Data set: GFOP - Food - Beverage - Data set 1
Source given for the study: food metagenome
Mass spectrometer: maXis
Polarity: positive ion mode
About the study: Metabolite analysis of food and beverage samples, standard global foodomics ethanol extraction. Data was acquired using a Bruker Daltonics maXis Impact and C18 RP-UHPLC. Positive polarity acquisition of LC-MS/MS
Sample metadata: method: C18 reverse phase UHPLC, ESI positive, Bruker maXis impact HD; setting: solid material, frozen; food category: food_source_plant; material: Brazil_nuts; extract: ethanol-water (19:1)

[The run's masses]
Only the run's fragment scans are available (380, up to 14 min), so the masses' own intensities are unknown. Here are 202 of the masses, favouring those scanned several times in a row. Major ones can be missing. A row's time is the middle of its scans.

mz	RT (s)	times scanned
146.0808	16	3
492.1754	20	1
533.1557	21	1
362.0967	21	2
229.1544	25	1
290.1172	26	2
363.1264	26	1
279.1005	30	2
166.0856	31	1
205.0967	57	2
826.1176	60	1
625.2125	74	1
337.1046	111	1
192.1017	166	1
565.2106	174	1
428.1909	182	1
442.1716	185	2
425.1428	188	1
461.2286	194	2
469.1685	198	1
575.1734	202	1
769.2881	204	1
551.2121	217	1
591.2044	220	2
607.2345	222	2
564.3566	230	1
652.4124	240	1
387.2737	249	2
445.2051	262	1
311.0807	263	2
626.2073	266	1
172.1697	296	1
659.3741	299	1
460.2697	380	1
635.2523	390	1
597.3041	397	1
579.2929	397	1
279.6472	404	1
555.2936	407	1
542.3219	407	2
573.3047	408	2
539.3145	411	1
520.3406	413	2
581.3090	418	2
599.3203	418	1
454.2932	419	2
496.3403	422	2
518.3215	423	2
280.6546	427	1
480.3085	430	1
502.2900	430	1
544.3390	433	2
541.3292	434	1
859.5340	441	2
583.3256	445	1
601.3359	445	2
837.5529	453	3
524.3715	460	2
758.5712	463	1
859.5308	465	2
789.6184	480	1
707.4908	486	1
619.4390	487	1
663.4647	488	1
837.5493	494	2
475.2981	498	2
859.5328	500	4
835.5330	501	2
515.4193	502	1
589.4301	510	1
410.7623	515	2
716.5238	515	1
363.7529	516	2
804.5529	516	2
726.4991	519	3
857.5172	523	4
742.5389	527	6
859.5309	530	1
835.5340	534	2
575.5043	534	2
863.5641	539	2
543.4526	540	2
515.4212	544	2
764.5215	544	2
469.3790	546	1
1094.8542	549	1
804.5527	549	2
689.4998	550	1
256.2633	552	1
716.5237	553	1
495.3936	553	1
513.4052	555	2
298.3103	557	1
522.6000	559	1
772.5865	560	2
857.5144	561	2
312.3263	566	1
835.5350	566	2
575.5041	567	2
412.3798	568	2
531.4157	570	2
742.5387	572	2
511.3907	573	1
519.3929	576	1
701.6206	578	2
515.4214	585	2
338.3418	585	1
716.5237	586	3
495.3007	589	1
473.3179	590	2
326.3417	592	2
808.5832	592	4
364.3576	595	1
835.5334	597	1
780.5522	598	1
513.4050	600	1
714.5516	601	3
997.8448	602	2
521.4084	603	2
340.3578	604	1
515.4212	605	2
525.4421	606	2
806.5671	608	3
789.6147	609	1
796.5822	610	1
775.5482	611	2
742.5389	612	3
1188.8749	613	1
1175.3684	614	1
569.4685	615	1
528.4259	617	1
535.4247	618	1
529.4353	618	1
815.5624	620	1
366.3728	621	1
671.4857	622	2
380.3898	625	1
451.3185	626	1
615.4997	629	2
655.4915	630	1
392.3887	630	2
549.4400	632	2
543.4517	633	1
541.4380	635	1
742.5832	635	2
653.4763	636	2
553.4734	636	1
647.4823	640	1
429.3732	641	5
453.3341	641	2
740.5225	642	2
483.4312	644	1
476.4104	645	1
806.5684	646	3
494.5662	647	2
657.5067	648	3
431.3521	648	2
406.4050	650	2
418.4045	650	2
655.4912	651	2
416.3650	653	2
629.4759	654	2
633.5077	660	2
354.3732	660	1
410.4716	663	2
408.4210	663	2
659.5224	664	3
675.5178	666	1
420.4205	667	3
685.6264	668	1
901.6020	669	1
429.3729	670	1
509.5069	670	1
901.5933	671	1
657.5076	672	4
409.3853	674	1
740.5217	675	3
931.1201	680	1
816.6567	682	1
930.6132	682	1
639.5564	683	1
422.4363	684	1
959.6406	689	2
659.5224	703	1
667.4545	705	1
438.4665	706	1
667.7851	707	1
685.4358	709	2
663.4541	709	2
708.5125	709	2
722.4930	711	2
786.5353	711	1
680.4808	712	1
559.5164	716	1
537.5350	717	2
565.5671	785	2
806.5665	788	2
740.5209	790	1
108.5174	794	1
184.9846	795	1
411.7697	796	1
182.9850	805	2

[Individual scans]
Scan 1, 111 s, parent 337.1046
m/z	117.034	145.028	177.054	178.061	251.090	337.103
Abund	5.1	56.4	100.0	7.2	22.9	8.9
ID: Tentatively p-Hydroxyphenethyl trans-ferulate, COc1cc(C=CC(=O)OCCc2ccc(O)cc2)ccc1O or a related isomer (C18H18O5, [M+Na]+). (p = 0.64).
Peaks: 117.034 C8H5O+; 145.028 C9H5O2+; 177.054 C10H9O3+; 251.090 C13H15O5+ loss of C5H3Na; 337.103 precursor
Possible structures for C18H18O5 [M+Na]+ (probability): p-Hydroxyphenethyl trans-ferulate, COc1cc(C=CC(=O)OCCc2ccc(O)cc2)ccc1O (39%); COc1cc(C=CC(=O)OCCOc2ccccc2)ccc1O (6%); COc1cc(C=CC(=O)OCCc2cccc(O)c2)ccc1O (4%); other (51%)

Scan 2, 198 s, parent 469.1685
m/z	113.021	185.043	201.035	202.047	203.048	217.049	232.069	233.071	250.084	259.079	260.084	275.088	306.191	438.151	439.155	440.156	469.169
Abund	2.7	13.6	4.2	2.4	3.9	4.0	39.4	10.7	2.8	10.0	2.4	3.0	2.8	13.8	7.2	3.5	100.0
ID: Tentatively COc1cc(C=CCO)cc(OC)c1OC(CO)COC1OC(CO)C(O)C(O)C1O or a related isomer (C20H30O11, [M+Na]+). (p = 0.64). Likely class: Organooxygen compounds.
Peaks: 113.021 C3H6NaO3+; 185.043 C6H10NaO5+; 217.049 C12H9O4+; 232.069 C11H13NaO4+•; 275.088 C13H16NaO5+; 438.151 C19H27NaO10+•; 439.155 C19H28NaO10+ loss of CH2O; 469.169 precursor

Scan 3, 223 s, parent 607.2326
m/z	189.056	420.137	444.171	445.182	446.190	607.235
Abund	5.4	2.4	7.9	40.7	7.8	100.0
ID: Tentatively COc1cc(CC(CO)C(CO)Cc2cc(OC)c(OC3OC(CO)C(O)C(O)C3O)c(OC)c2)cc(OC)c1O or a related isomer (C28H40O13, [M+Na]+). (p = 0.51). Likely class: Lignan glycosides.
Peaks: 445.182 C22H30NaO8+; 607.235 precursor
Possible structures for C28H40O13 [M+Na]+ (probability): COc1cc(CC(CO)C(CO)Cc2cc(OC)c(OC3OC(CO)C(O)C(O)C3O)c(OC)c2)cc(OC)c1O (41%); COc1cc(CC(CO)C(COC2OC(CO)C(O)C(O)C2O)Cc2cc(OC)c(O)c(OC)c2)cc(OC)c1O (18%); COCC(Cc1cc(OC)c(O)c(OC)c1)C(COC1OC(CO)C(O)C(O)C1O)Cc1cc(O)c(O)c(OC)c1 (3%); other (38%)

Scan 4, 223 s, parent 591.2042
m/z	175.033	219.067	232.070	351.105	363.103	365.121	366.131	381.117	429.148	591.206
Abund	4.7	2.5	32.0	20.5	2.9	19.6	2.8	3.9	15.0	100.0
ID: Tentatively Citrusin B, COc1cc(C(O)C(CO)Oc2c(OC)cc(C=CCO)cc2OC)ccc1OC1OC(CO)C(O)C(O)C1O or a related isomer (C27H36O13, [M+Na]+). (p = 0.61). Likely class: Lignan glycosides.
Peaks: 232.070 C11H13NaO4+•; 363.103 C16H20NaO8+; 381.117 C18H21O9+; 591.206 precursor

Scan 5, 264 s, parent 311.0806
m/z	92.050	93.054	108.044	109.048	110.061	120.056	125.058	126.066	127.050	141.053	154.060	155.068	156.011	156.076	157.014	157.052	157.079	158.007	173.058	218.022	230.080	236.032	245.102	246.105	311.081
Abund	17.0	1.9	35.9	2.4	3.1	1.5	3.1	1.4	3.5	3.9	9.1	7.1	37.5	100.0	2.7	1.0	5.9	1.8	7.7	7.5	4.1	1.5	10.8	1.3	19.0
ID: [M+H]+ of C12H14N4O4S, probably Sulfadimethoxine, COc1cc(NS(=O)(=O)c2ccc(N)cc2)nc(OC)n1. (p = 0.79). Likely class: Benzene and substituted derivatives.
Peaks: 92.050 C6H6N+; 108.044 C6H6NO+; 154.060 C6H8N3O2+; 156.011 C6H6NO2S+; 156.076 C6H10N3O2+; 218.022 C6H8N3O4S+ loss of C6H7N; 245.102 C12H13N4O2+ loss of H2O2S; 311.081 precursor
Possible structures for C12H14N4O4S [M+H]+ (probability): Sulfadimethoxine, COc1cc(NS(=O)(=O)c2ccc(N)cc2)nc(OC)n1 (79%); sulphamoprine, COc1cc(OC)nc(NS(=O)(=O)c2ccc(N)cc2)n1 (9%); Sulfadoxine, COc1ncnc(NS(=O)(=O)c2ccc(N)cc2)c1OC (5%); other (7%)

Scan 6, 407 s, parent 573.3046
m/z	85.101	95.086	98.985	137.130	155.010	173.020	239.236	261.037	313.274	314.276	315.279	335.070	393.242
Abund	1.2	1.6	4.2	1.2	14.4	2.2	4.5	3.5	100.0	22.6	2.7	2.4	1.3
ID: Probably LPI 16:0, C25H49O12P, as [M+H]+. (p = 0.90).
Peaks: 98.985 H4O4P+; 155.010 C3H8O5P+; 239.236 C16H31O+; 313.274 C19H37O3+

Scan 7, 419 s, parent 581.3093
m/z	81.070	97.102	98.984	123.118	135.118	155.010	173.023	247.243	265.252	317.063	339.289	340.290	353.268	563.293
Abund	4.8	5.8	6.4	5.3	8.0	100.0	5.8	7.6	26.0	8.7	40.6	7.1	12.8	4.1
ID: Tentatively the lipid LPI 18:1 (C27H51O12P, [M+H-H2O]+). (p = 0.53).
Peaks: 81.070 C6H9+; 97.102 C7H13+; 98.984 H4O4P+; 155.010 C3H8O5P+; 247.243 C18H31+; 265.252 C18H33O+; 317.063 C9H18O10P+; 339.289 C21H39O3+; 353.268 C21H37O4+

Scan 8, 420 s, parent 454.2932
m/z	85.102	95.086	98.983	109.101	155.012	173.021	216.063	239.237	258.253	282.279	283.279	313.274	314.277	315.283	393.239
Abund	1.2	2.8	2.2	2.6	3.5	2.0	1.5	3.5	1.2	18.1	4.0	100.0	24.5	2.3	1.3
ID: Lipid: LPE 16:0 (C21H44NO7P, [M+H]+). Branching and the place of the chain on the backbone are not determined.
Peaks: 282.279 C18H36NO+; 313.274 C19H37O3+

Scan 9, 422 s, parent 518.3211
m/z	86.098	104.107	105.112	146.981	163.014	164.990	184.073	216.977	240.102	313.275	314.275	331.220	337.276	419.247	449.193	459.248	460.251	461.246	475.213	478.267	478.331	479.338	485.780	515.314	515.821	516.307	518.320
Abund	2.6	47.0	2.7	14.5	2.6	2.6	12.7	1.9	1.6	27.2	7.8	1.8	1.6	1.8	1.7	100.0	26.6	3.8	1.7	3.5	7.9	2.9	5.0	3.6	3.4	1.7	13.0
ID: Level 3: C24H50NO7P | [M+Na]+ | LPC 16:0 or isomer. Class: lysophosphatidylcholine.
Peaks: 104.107 C5H14NO+; 146.981 C2H5NaO4P+; 313.275 C19H37O3+; 459.248 C21H41NaO7P+ loss of C3H9N; 518.320 precursor

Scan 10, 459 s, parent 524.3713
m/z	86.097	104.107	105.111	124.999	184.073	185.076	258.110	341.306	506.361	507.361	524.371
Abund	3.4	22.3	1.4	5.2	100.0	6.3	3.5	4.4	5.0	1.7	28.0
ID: lysophosphatidylcholine; LPC 18:0; C26H54NO7P; [M+H]+. The spectrum gives chain length, not branching or attachment site.
Peaks: 104.107 C5H14NO+; 124.999 C2H6O4P+; 184.073 C5H15NO4P+; 341.306 C21H41O3+; 506.361 C26H53NO6P+ loss of H2O; 524.371 precursor

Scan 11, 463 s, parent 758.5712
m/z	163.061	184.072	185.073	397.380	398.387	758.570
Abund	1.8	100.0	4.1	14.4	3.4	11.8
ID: [M+H]+ of PC 34:2, C42H80NO8P (rule-based lipid annotation).
Peaks: 184.072 C5H15NO4P+; 397.380 C29H49+; 758.570 precursor

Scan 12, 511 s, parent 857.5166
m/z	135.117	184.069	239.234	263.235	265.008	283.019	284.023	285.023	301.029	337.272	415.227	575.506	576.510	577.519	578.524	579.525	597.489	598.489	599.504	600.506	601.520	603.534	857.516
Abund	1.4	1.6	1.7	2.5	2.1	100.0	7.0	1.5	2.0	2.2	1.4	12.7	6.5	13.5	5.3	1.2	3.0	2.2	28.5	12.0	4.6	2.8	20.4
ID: Lipid PI 34:2 (C43H79O13P, [M+Na]+); chains and positions are not fixed. (p = 0.98).
Peaks: 283.019 C6H13NaO9P+; 577.519 C37H69O4+; 599.504 C39H67O4+; 601.520 C39H69O4+; 857.516 precursor

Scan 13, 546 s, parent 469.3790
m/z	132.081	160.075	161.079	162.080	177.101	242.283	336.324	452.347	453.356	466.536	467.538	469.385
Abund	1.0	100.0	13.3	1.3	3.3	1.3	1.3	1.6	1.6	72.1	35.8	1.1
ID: Probably FA 20:1 amide of serotonin, C30H48N2O2, as [M+H]+. Much of the strong signal is not assigned to this ion.

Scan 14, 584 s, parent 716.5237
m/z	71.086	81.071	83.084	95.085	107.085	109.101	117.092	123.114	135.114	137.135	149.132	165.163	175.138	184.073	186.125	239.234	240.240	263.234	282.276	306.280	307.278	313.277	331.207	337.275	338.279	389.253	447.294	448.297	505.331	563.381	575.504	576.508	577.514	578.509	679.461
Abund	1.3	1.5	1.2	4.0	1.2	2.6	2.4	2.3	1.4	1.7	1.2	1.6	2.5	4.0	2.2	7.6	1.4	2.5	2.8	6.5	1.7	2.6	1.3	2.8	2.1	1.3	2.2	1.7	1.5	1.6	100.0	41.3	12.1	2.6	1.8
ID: [M+H]+ of PE 34:2, C39H74NO8P (rule-based lipid annotation).
Peaks: 306.280 C20H36NO+; 575.504 C37H67O4+

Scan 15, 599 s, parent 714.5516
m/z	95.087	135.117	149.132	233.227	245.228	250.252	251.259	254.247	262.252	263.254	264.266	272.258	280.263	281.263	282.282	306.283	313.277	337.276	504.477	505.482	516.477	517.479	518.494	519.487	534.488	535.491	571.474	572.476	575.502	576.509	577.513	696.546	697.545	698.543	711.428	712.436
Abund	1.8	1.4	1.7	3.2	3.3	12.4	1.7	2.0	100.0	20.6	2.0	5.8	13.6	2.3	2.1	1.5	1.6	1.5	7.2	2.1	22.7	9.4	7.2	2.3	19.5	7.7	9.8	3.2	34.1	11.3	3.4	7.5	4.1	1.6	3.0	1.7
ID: Tentatively the lipid HexCer 34:2;O3 (C40H75NO9, [M+H]+). (p = 0.53).
Peaks: 250.252 C17H32N+; 262.252 C18H32N+; 272.258 C16H34NO2+; 280.263 C18H34NO+; 504.477 C33H62NO2+; 516.477 C34H62NO2+; 518.494 C34H64NO2+; 534.488 C34H64NO3+; 571.474 C37H63O4+; 575.502 C37H67O4+; 576.509 C37H68O4+•

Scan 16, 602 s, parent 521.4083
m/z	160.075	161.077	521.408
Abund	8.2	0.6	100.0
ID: Likely N-behenoyl-5-hydroxytryptamide, CCCCCCCCCCCCCCCCCCCCCC(=O)NCCc1c[nH]c2ccc(O)cc12 or a close isomer (C32H54N2O2, [M+Na]+). (p = 0.81). Likely class: Indoles and derivatives. Another ion of the same compound would help confirm this.
Peaks: 160.075 C10H10NO+; 521.408 precursor

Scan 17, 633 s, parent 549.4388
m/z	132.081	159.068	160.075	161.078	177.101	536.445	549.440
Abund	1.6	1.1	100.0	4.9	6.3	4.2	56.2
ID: Tentatively N-lignoceroyl-5-hydroxytryptamide, CCCCCCCCCCCCCCCCCCCCCCCC(=O)NCCc1c[nH]c2ccc(O)cc12 or a related isomer (C34H58N2O2, [M+Na]+). (p = 0.65). Likely class: Indoles and derivatives. Another ion of the same compound would help confirm this.
Peaks: 160.075 C10H10NO+; 177.101 C10H13N2O+; 549.440 precursor

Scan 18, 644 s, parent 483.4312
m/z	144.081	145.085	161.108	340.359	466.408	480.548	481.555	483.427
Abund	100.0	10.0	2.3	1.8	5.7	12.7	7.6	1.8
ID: C32H54N2O, seen as [M+H]+. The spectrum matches Tryptamide 482.4, CCCCCCCCCCCCCCCCCCCCCC(=O)NCCc1c[nH]c2ccccc12 (MSI level 2). The spectrum does not place double bonds or branches. Compound class: Organoheterocyclic compounds > Indoles and derivatives.
Peaks: 144.081 C10H10N+; 161.108 C10H13N2+; 340.359 C22H46NO+; 483.427 precursor

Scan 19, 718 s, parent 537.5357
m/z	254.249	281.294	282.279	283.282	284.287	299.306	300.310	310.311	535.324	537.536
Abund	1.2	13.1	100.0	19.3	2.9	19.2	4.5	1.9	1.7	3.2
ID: Tentatively N-[2-(hexadecanoylamino)ethyl]hexadecanamide, CCCCCCCCCCCCCCCC(=O)NCCNC(=O)CCCCCCCCCCCCCCC or a related isomer (C34H68N2O2, [M+H]+). (p = 0.68). Likely class: Fatty Acyls.
Peaks: 281.294 C18H37N2+; 282.279 C18H36NO+; 299.306 C18H39N2O+; 537.536 precursor

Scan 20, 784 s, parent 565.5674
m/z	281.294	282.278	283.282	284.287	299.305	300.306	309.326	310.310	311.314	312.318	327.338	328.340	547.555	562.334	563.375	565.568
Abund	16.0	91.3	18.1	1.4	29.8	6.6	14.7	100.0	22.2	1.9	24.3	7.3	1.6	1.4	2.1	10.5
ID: Tentatively N-[2-(hexadecanoylamino)ethyl]octadecanamide, CCCCCCCCCCCCCCCCCC(=O)NCCNC(=O)CCCCCCCCCCCCCCC or a related isomer (C36H72N2O2, [M+H]+). (p = 0.64). Likely class: Fatty Acyls.
Peaks: 281.294 C18H37N2+; 282.278 C18H36NO+; 299.305 C18H39N2O+; 309.326 C20H41N2+; 310.310 C20H40NO+; 327.338 C20H43N2O+; 565.568 precursor

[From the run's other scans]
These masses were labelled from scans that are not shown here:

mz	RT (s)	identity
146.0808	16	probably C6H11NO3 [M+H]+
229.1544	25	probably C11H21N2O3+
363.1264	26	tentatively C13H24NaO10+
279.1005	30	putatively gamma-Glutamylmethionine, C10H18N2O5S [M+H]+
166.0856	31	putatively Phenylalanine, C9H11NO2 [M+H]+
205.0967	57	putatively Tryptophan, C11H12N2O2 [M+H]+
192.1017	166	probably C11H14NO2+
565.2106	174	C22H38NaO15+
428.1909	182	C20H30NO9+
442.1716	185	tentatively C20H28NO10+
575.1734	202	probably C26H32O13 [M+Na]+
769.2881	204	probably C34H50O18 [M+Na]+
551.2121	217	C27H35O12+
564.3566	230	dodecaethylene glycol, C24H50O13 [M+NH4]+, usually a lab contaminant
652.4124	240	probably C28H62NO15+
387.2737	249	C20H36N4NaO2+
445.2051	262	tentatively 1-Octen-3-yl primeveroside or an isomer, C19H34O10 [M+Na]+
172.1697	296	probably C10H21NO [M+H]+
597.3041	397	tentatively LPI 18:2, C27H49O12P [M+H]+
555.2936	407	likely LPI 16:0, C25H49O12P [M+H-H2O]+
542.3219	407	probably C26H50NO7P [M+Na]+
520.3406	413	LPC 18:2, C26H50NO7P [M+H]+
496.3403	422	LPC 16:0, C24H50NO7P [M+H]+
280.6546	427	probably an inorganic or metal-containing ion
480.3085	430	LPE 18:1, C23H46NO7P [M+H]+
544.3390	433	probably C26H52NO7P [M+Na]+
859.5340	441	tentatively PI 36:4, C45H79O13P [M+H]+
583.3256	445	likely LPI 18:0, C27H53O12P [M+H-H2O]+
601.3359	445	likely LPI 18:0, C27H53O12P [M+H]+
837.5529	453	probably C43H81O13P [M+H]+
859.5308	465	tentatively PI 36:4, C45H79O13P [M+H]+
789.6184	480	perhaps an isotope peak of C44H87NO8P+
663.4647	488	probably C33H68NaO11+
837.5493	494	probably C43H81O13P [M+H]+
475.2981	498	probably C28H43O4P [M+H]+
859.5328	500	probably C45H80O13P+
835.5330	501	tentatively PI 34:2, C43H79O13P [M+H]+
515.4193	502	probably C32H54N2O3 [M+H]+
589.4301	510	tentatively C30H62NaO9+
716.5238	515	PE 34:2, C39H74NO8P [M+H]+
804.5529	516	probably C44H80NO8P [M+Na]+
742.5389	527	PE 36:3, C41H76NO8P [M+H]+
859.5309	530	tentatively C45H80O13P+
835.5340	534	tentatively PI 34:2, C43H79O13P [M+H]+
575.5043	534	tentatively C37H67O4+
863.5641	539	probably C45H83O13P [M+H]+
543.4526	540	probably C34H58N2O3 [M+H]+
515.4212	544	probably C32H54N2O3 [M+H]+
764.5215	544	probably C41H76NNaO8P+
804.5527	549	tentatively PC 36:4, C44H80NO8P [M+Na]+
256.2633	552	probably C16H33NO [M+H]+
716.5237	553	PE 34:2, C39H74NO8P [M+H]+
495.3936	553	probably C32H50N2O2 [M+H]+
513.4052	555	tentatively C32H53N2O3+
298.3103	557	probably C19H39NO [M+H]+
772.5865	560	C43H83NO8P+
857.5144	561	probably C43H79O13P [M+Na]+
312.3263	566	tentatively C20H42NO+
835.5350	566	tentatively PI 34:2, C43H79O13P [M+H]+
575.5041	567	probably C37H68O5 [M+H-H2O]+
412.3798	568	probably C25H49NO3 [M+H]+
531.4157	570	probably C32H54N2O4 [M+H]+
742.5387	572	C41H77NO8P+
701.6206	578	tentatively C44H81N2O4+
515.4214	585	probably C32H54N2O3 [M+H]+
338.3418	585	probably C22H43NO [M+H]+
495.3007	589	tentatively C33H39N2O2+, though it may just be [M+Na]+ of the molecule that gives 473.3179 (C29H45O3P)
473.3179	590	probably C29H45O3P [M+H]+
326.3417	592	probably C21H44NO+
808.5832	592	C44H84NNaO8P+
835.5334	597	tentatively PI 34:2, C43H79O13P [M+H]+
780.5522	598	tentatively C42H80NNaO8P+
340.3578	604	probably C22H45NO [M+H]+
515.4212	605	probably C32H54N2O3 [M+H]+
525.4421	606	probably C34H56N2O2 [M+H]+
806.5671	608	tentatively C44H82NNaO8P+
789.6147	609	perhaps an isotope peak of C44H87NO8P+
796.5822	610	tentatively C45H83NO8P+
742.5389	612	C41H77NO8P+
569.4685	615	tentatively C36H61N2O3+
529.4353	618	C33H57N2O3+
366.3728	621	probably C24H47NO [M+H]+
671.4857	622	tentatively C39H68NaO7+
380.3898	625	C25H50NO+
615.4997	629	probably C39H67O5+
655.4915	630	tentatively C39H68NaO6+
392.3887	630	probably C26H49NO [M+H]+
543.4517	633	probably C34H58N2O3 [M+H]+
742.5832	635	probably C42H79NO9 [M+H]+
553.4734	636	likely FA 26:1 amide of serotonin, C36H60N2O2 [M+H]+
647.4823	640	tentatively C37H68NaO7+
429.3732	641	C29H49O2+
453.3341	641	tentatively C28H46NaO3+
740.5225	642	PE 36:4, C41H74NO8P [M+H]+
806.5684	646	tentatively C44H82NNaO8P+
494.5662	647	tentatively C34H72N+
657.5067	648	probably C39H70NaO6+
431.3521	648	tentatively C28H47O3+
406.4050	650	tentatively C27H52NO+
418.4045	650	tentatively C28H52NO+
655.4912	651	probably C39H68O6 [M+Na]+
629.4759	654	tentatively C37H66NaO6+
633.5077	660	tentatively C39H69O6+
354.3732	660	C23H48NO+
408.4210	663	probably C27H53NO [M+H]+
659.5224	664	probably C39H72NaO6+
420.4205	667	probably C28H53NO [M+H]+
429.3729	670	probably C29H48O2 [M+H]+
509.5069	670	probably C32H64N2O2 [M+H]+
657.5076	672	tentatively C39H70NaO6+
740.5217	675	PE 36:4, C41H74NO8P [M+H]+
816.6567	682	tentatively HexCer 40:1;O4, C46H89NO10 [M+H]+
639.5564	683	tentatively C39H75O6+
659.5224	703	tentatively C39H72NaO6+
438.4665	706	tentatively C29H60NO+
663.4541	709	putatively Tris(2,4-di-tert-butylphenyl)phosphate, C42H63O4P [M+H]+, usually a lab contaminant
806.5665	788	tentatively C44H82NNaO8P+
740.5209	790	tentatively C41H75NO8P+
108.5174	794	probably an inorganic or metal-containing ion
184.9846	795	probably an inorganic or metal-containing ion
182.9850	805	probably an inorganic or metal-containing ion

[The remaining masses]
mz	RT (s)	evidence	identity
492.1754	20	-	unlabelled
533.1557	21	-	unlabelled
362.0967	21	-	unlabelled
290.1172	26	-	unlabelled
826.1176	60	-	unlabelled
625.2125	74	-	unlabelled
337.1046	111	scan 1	tentatively p-Hydroxyphenethyl trans-ferulate or an isomer, C18H18O5 [M+Na]+
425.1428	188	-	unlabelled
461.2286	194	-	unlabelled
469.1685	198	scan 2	tentatively COc1cc(C=CCO)cc(OC)c1OC(CO)COC1OC(CO)C(O)C(O)C1O or an isomer, C20H30O11 [M+Na]+
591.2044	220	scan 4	tentatively Citrusin B or an isomer, C27H36O13 [M+Na]+
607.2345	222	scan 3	tentatively COc1cc(CC(CO)C(CO)Cc2cc(OC)c(OC3OC(CO)C(O)C(O)C3O)c(OC)c2)cc(OC)c1O or an isomer, C28H40O13 [M+Na]+
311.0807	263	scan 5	likely Sulfadimethoxine, C12H14N4O4S [M+H]+, often an added standard
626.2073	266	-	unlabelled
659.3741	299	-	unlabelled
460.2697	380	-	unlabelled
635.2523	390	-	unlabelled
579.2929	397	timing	probably [M+H-H2O]+ of the molecule that gives 597.3041 (tentatively LPI 18:2)
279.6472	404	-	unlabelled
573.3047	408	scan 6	likely LPI 16:0, C25H49O12P [M+H]+
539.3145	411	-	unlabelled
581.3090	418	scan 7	tentatively LPI 18:1, C27H51O12P [M+H-H2O]+
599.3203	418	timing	probably [M+H]+ of the molecule that gives 581.3090 (tentatively LPI 18:1)
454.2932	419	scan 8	LPE 16:0, C21H44NO7P [M+H]+
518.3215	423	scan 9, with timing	probably [M+Na]+ of the molecule that gives 496.3403 (LPC 16:0)
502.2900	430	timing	probably [M+Na]+ of the molecule that gives 480.3085 (LPE 18:1)
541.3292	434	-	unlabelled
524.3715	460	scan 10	LPC 18:0, C26H54NO7P [M+H]+
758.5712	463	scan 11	PC 34:2, C42H80NO8P [M+H]+
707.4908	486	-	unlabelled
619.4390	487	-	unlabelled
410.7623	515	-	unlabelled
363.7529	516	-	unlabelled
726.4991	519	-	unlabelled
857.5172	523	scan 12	PI 34:2, C43H79O13P [M+Na]+
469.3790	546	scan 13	likely FA 20:1 amide of serotonin, C30H48N2O2 [M+H]+ (the spectrum may be mixed)
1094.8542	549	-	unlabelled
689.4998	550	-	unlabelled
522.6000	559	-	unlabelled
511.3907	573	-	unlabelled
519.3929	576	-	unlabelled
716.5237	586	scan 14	PE 34:2, C39H74NO8P [M+H]+
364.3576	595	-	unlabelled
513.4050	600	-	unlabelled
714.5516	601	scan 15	tentatively HexCer 34:2;O3, C40H75NO9 [M+H]+
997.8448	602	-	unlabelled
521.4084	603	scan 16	likely N-behenoyl-5-hydroxytryptamide or an isomer, C32H54N2O2 [M+Na]+
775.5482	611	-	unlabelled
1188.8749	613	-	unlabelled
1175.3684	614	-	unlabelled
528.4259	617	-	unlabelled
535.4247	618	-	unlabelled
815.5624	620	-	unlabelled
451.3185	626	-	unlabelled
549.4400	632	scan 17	tentatively N-lignoceroyl-5-hydroxytryptamide or an isomer, C34H58N2O2 [M+Na]+
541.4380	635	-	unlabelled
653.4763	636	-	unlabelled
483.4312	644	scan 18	putatively Tryptamide 482.4 or an isomer, C32H54N2O [M+H]+
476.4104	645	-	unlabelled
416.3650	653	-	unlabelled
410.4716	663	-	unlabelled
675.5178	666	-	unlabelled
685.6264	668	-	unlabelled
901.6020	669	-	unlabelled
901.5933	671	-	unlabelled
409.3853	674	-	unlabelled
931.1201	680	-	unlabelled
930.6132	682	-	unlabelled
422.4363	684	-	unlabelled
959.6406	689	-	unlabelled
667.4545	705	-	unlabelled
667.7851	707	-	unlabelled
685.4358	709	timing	probably [M+Na]+ of the molecule that gives 663.4541 (putatively Tris(2,4-di-tert-butylphenyl)phosphate), usually a lab contaminant
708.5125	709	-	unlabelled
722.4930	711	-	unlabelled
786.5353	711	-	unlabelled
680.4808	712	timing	probably [M+NH4]+ of the molecule that gives 663.4541 (putatively Tris(2,4-di-tert-butylphenyl)phosphate), usually a lab contaminant
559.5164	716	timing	probably [M+Na]+ of the molecule that gives 537.5350 (tentatively N-[2-(hexadecanoylamino)ethyl]hexadecanamide or an isomer), usually a lab contaminant
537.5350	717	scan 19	tentatively N-[2-(hexadecanoylamino)ethyl]hexadecanamide or an isomer, C34H68N2O2 [M+H]+, usually a lab contaminant
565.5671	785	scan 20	tentatively N-[2-(hexadecanoylamino)ethyl]octadecanamide or an isomer, C36H72N2O2 [M+H]+, usually a lab contaminant
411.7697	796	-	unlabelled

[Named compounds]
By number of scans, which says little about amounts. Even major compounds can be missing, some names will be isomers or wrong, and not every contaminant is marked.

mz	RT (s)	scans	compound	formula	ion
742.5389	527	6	PE 36:3	C41H76NO8P	[M+H]+
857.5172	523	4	PI 34:2	C43H79O13P	[M+Na]+
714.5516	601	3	tentatively HexCer 34:2;O3	C40H75NO9	[M+H]+
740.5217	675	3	PE 36:4	C41H74NO8P	[M+H]+
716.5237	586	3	PE 34:2	C39H74NO8P	[M+H]+
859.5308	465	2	tentatively PI 36:4	C45H79O13P	[M+H]+
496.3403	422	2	LPC 16:0	C24H50NO7P	[M+H]+
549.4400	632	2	tentatively N-lignoceroyl-5-hydroxytryptamide or an isomer	C34H58N2O2	[M+Na]+
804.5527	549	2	tentatively PC 36:4	C44H80NO8P	[M+Na]+
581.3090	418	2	tentatively LPI 18:1	C27H51O12P	[M+H-H2O]+
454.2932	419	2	LPE 16:0	C21H44NO7P	[M+H]+
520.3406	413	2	LPC 18:2	C26H50NO7P	[M+H]+
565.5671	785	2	tentatively N-[2-(hexadecanoylamino)ethyl]octadecanamide or an isomer, usually a lab contaminant	C36H72N2O2	[M+H]+
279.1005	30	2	putatively gamma-Glutamylmethionine	C10H18N2O5S	[M+H]+
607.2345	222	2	tentatively COc1cc(CC(CO)C(CO)Cc2cc(OC)c(OC3OC(CO)C(O)C(O)C3O)c(OC)c2)cc(OC)c1O or an isomer	C28H40O13	[M+Na]+
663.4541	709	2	putatively Tris(2,4-di-tert-butylphenyl)phosphate, usually a lab contaminant	C42H63O4P	[M+H]+
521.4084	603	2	likely N-behenoyl-5-hydroxytryptamide or an isomer	C32H54N2O2	[M+Na]+
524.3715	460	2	LPC 18:0	C26H54NO7P	[M+H]+
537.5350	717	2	tentatively N-[2-(hexadecanoylamino)ethyl]hexadecanamide or an isomer, usually a lab contaminant	C34H68N2O2	[M+H]+
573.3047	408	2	likely LPI 16:0	C25H49O12P	[M+H]+
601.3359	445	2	likely LPI 18:0	C27H53O12P	[M+H]+
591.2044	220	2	tentatively Citrusin B or an isomer	C27H36O13	[M+Na]+
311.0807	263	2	likely Sulfadimethoxine, often an added standard	C12H14N4O4S	[M+H]+
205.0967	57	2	putatively Tryptophan	C11H12N2O2	[M+H]+
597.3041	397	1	tentatively LPI 18:2	C27H49O12P	[M+H]+
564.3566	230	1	dodecaethylene glycol, usually a lab contaminant	C24H50O13	[M+NH4]+
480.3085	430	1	LPE 18:1	C23H46NO7P	[M+H]+
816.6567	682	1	tentatively HexCer 40:1;O4	C46H89NO10	[M+H]+
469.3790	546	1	likely FA 20:1 amide of serotonin (the spectrum may be mixed)	C30H48N2O2	[M+H]+
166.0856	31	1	putatively Phenylalanine	C9H11NO2	[M+H]+
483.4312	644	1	putatively Tryptamide 482.4 or an isomer	C32H54N2O	[M+H]+
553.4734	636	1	likely FA 26:1 amide of serotonin	C36H60N2O2	[M+H]+
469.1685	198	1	tentatively COc1cc(C=CCO)cc(OC)c1OC(CO)COC1OC(CO)C(O)C(O)C1O or an isomer	C20H30O11	[M+Na]+
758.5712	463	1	PC 34:2	C42H80NO8P	[M+H]+
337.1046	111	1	tentatively p-Hydroxyphenethyl trans-ferulate or an isomer	C18H18O5	[M+Na]+
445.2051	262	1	tentatively 1-Octen-3-yl primeveroside or an isomer	C19H34O10	[M+Na]+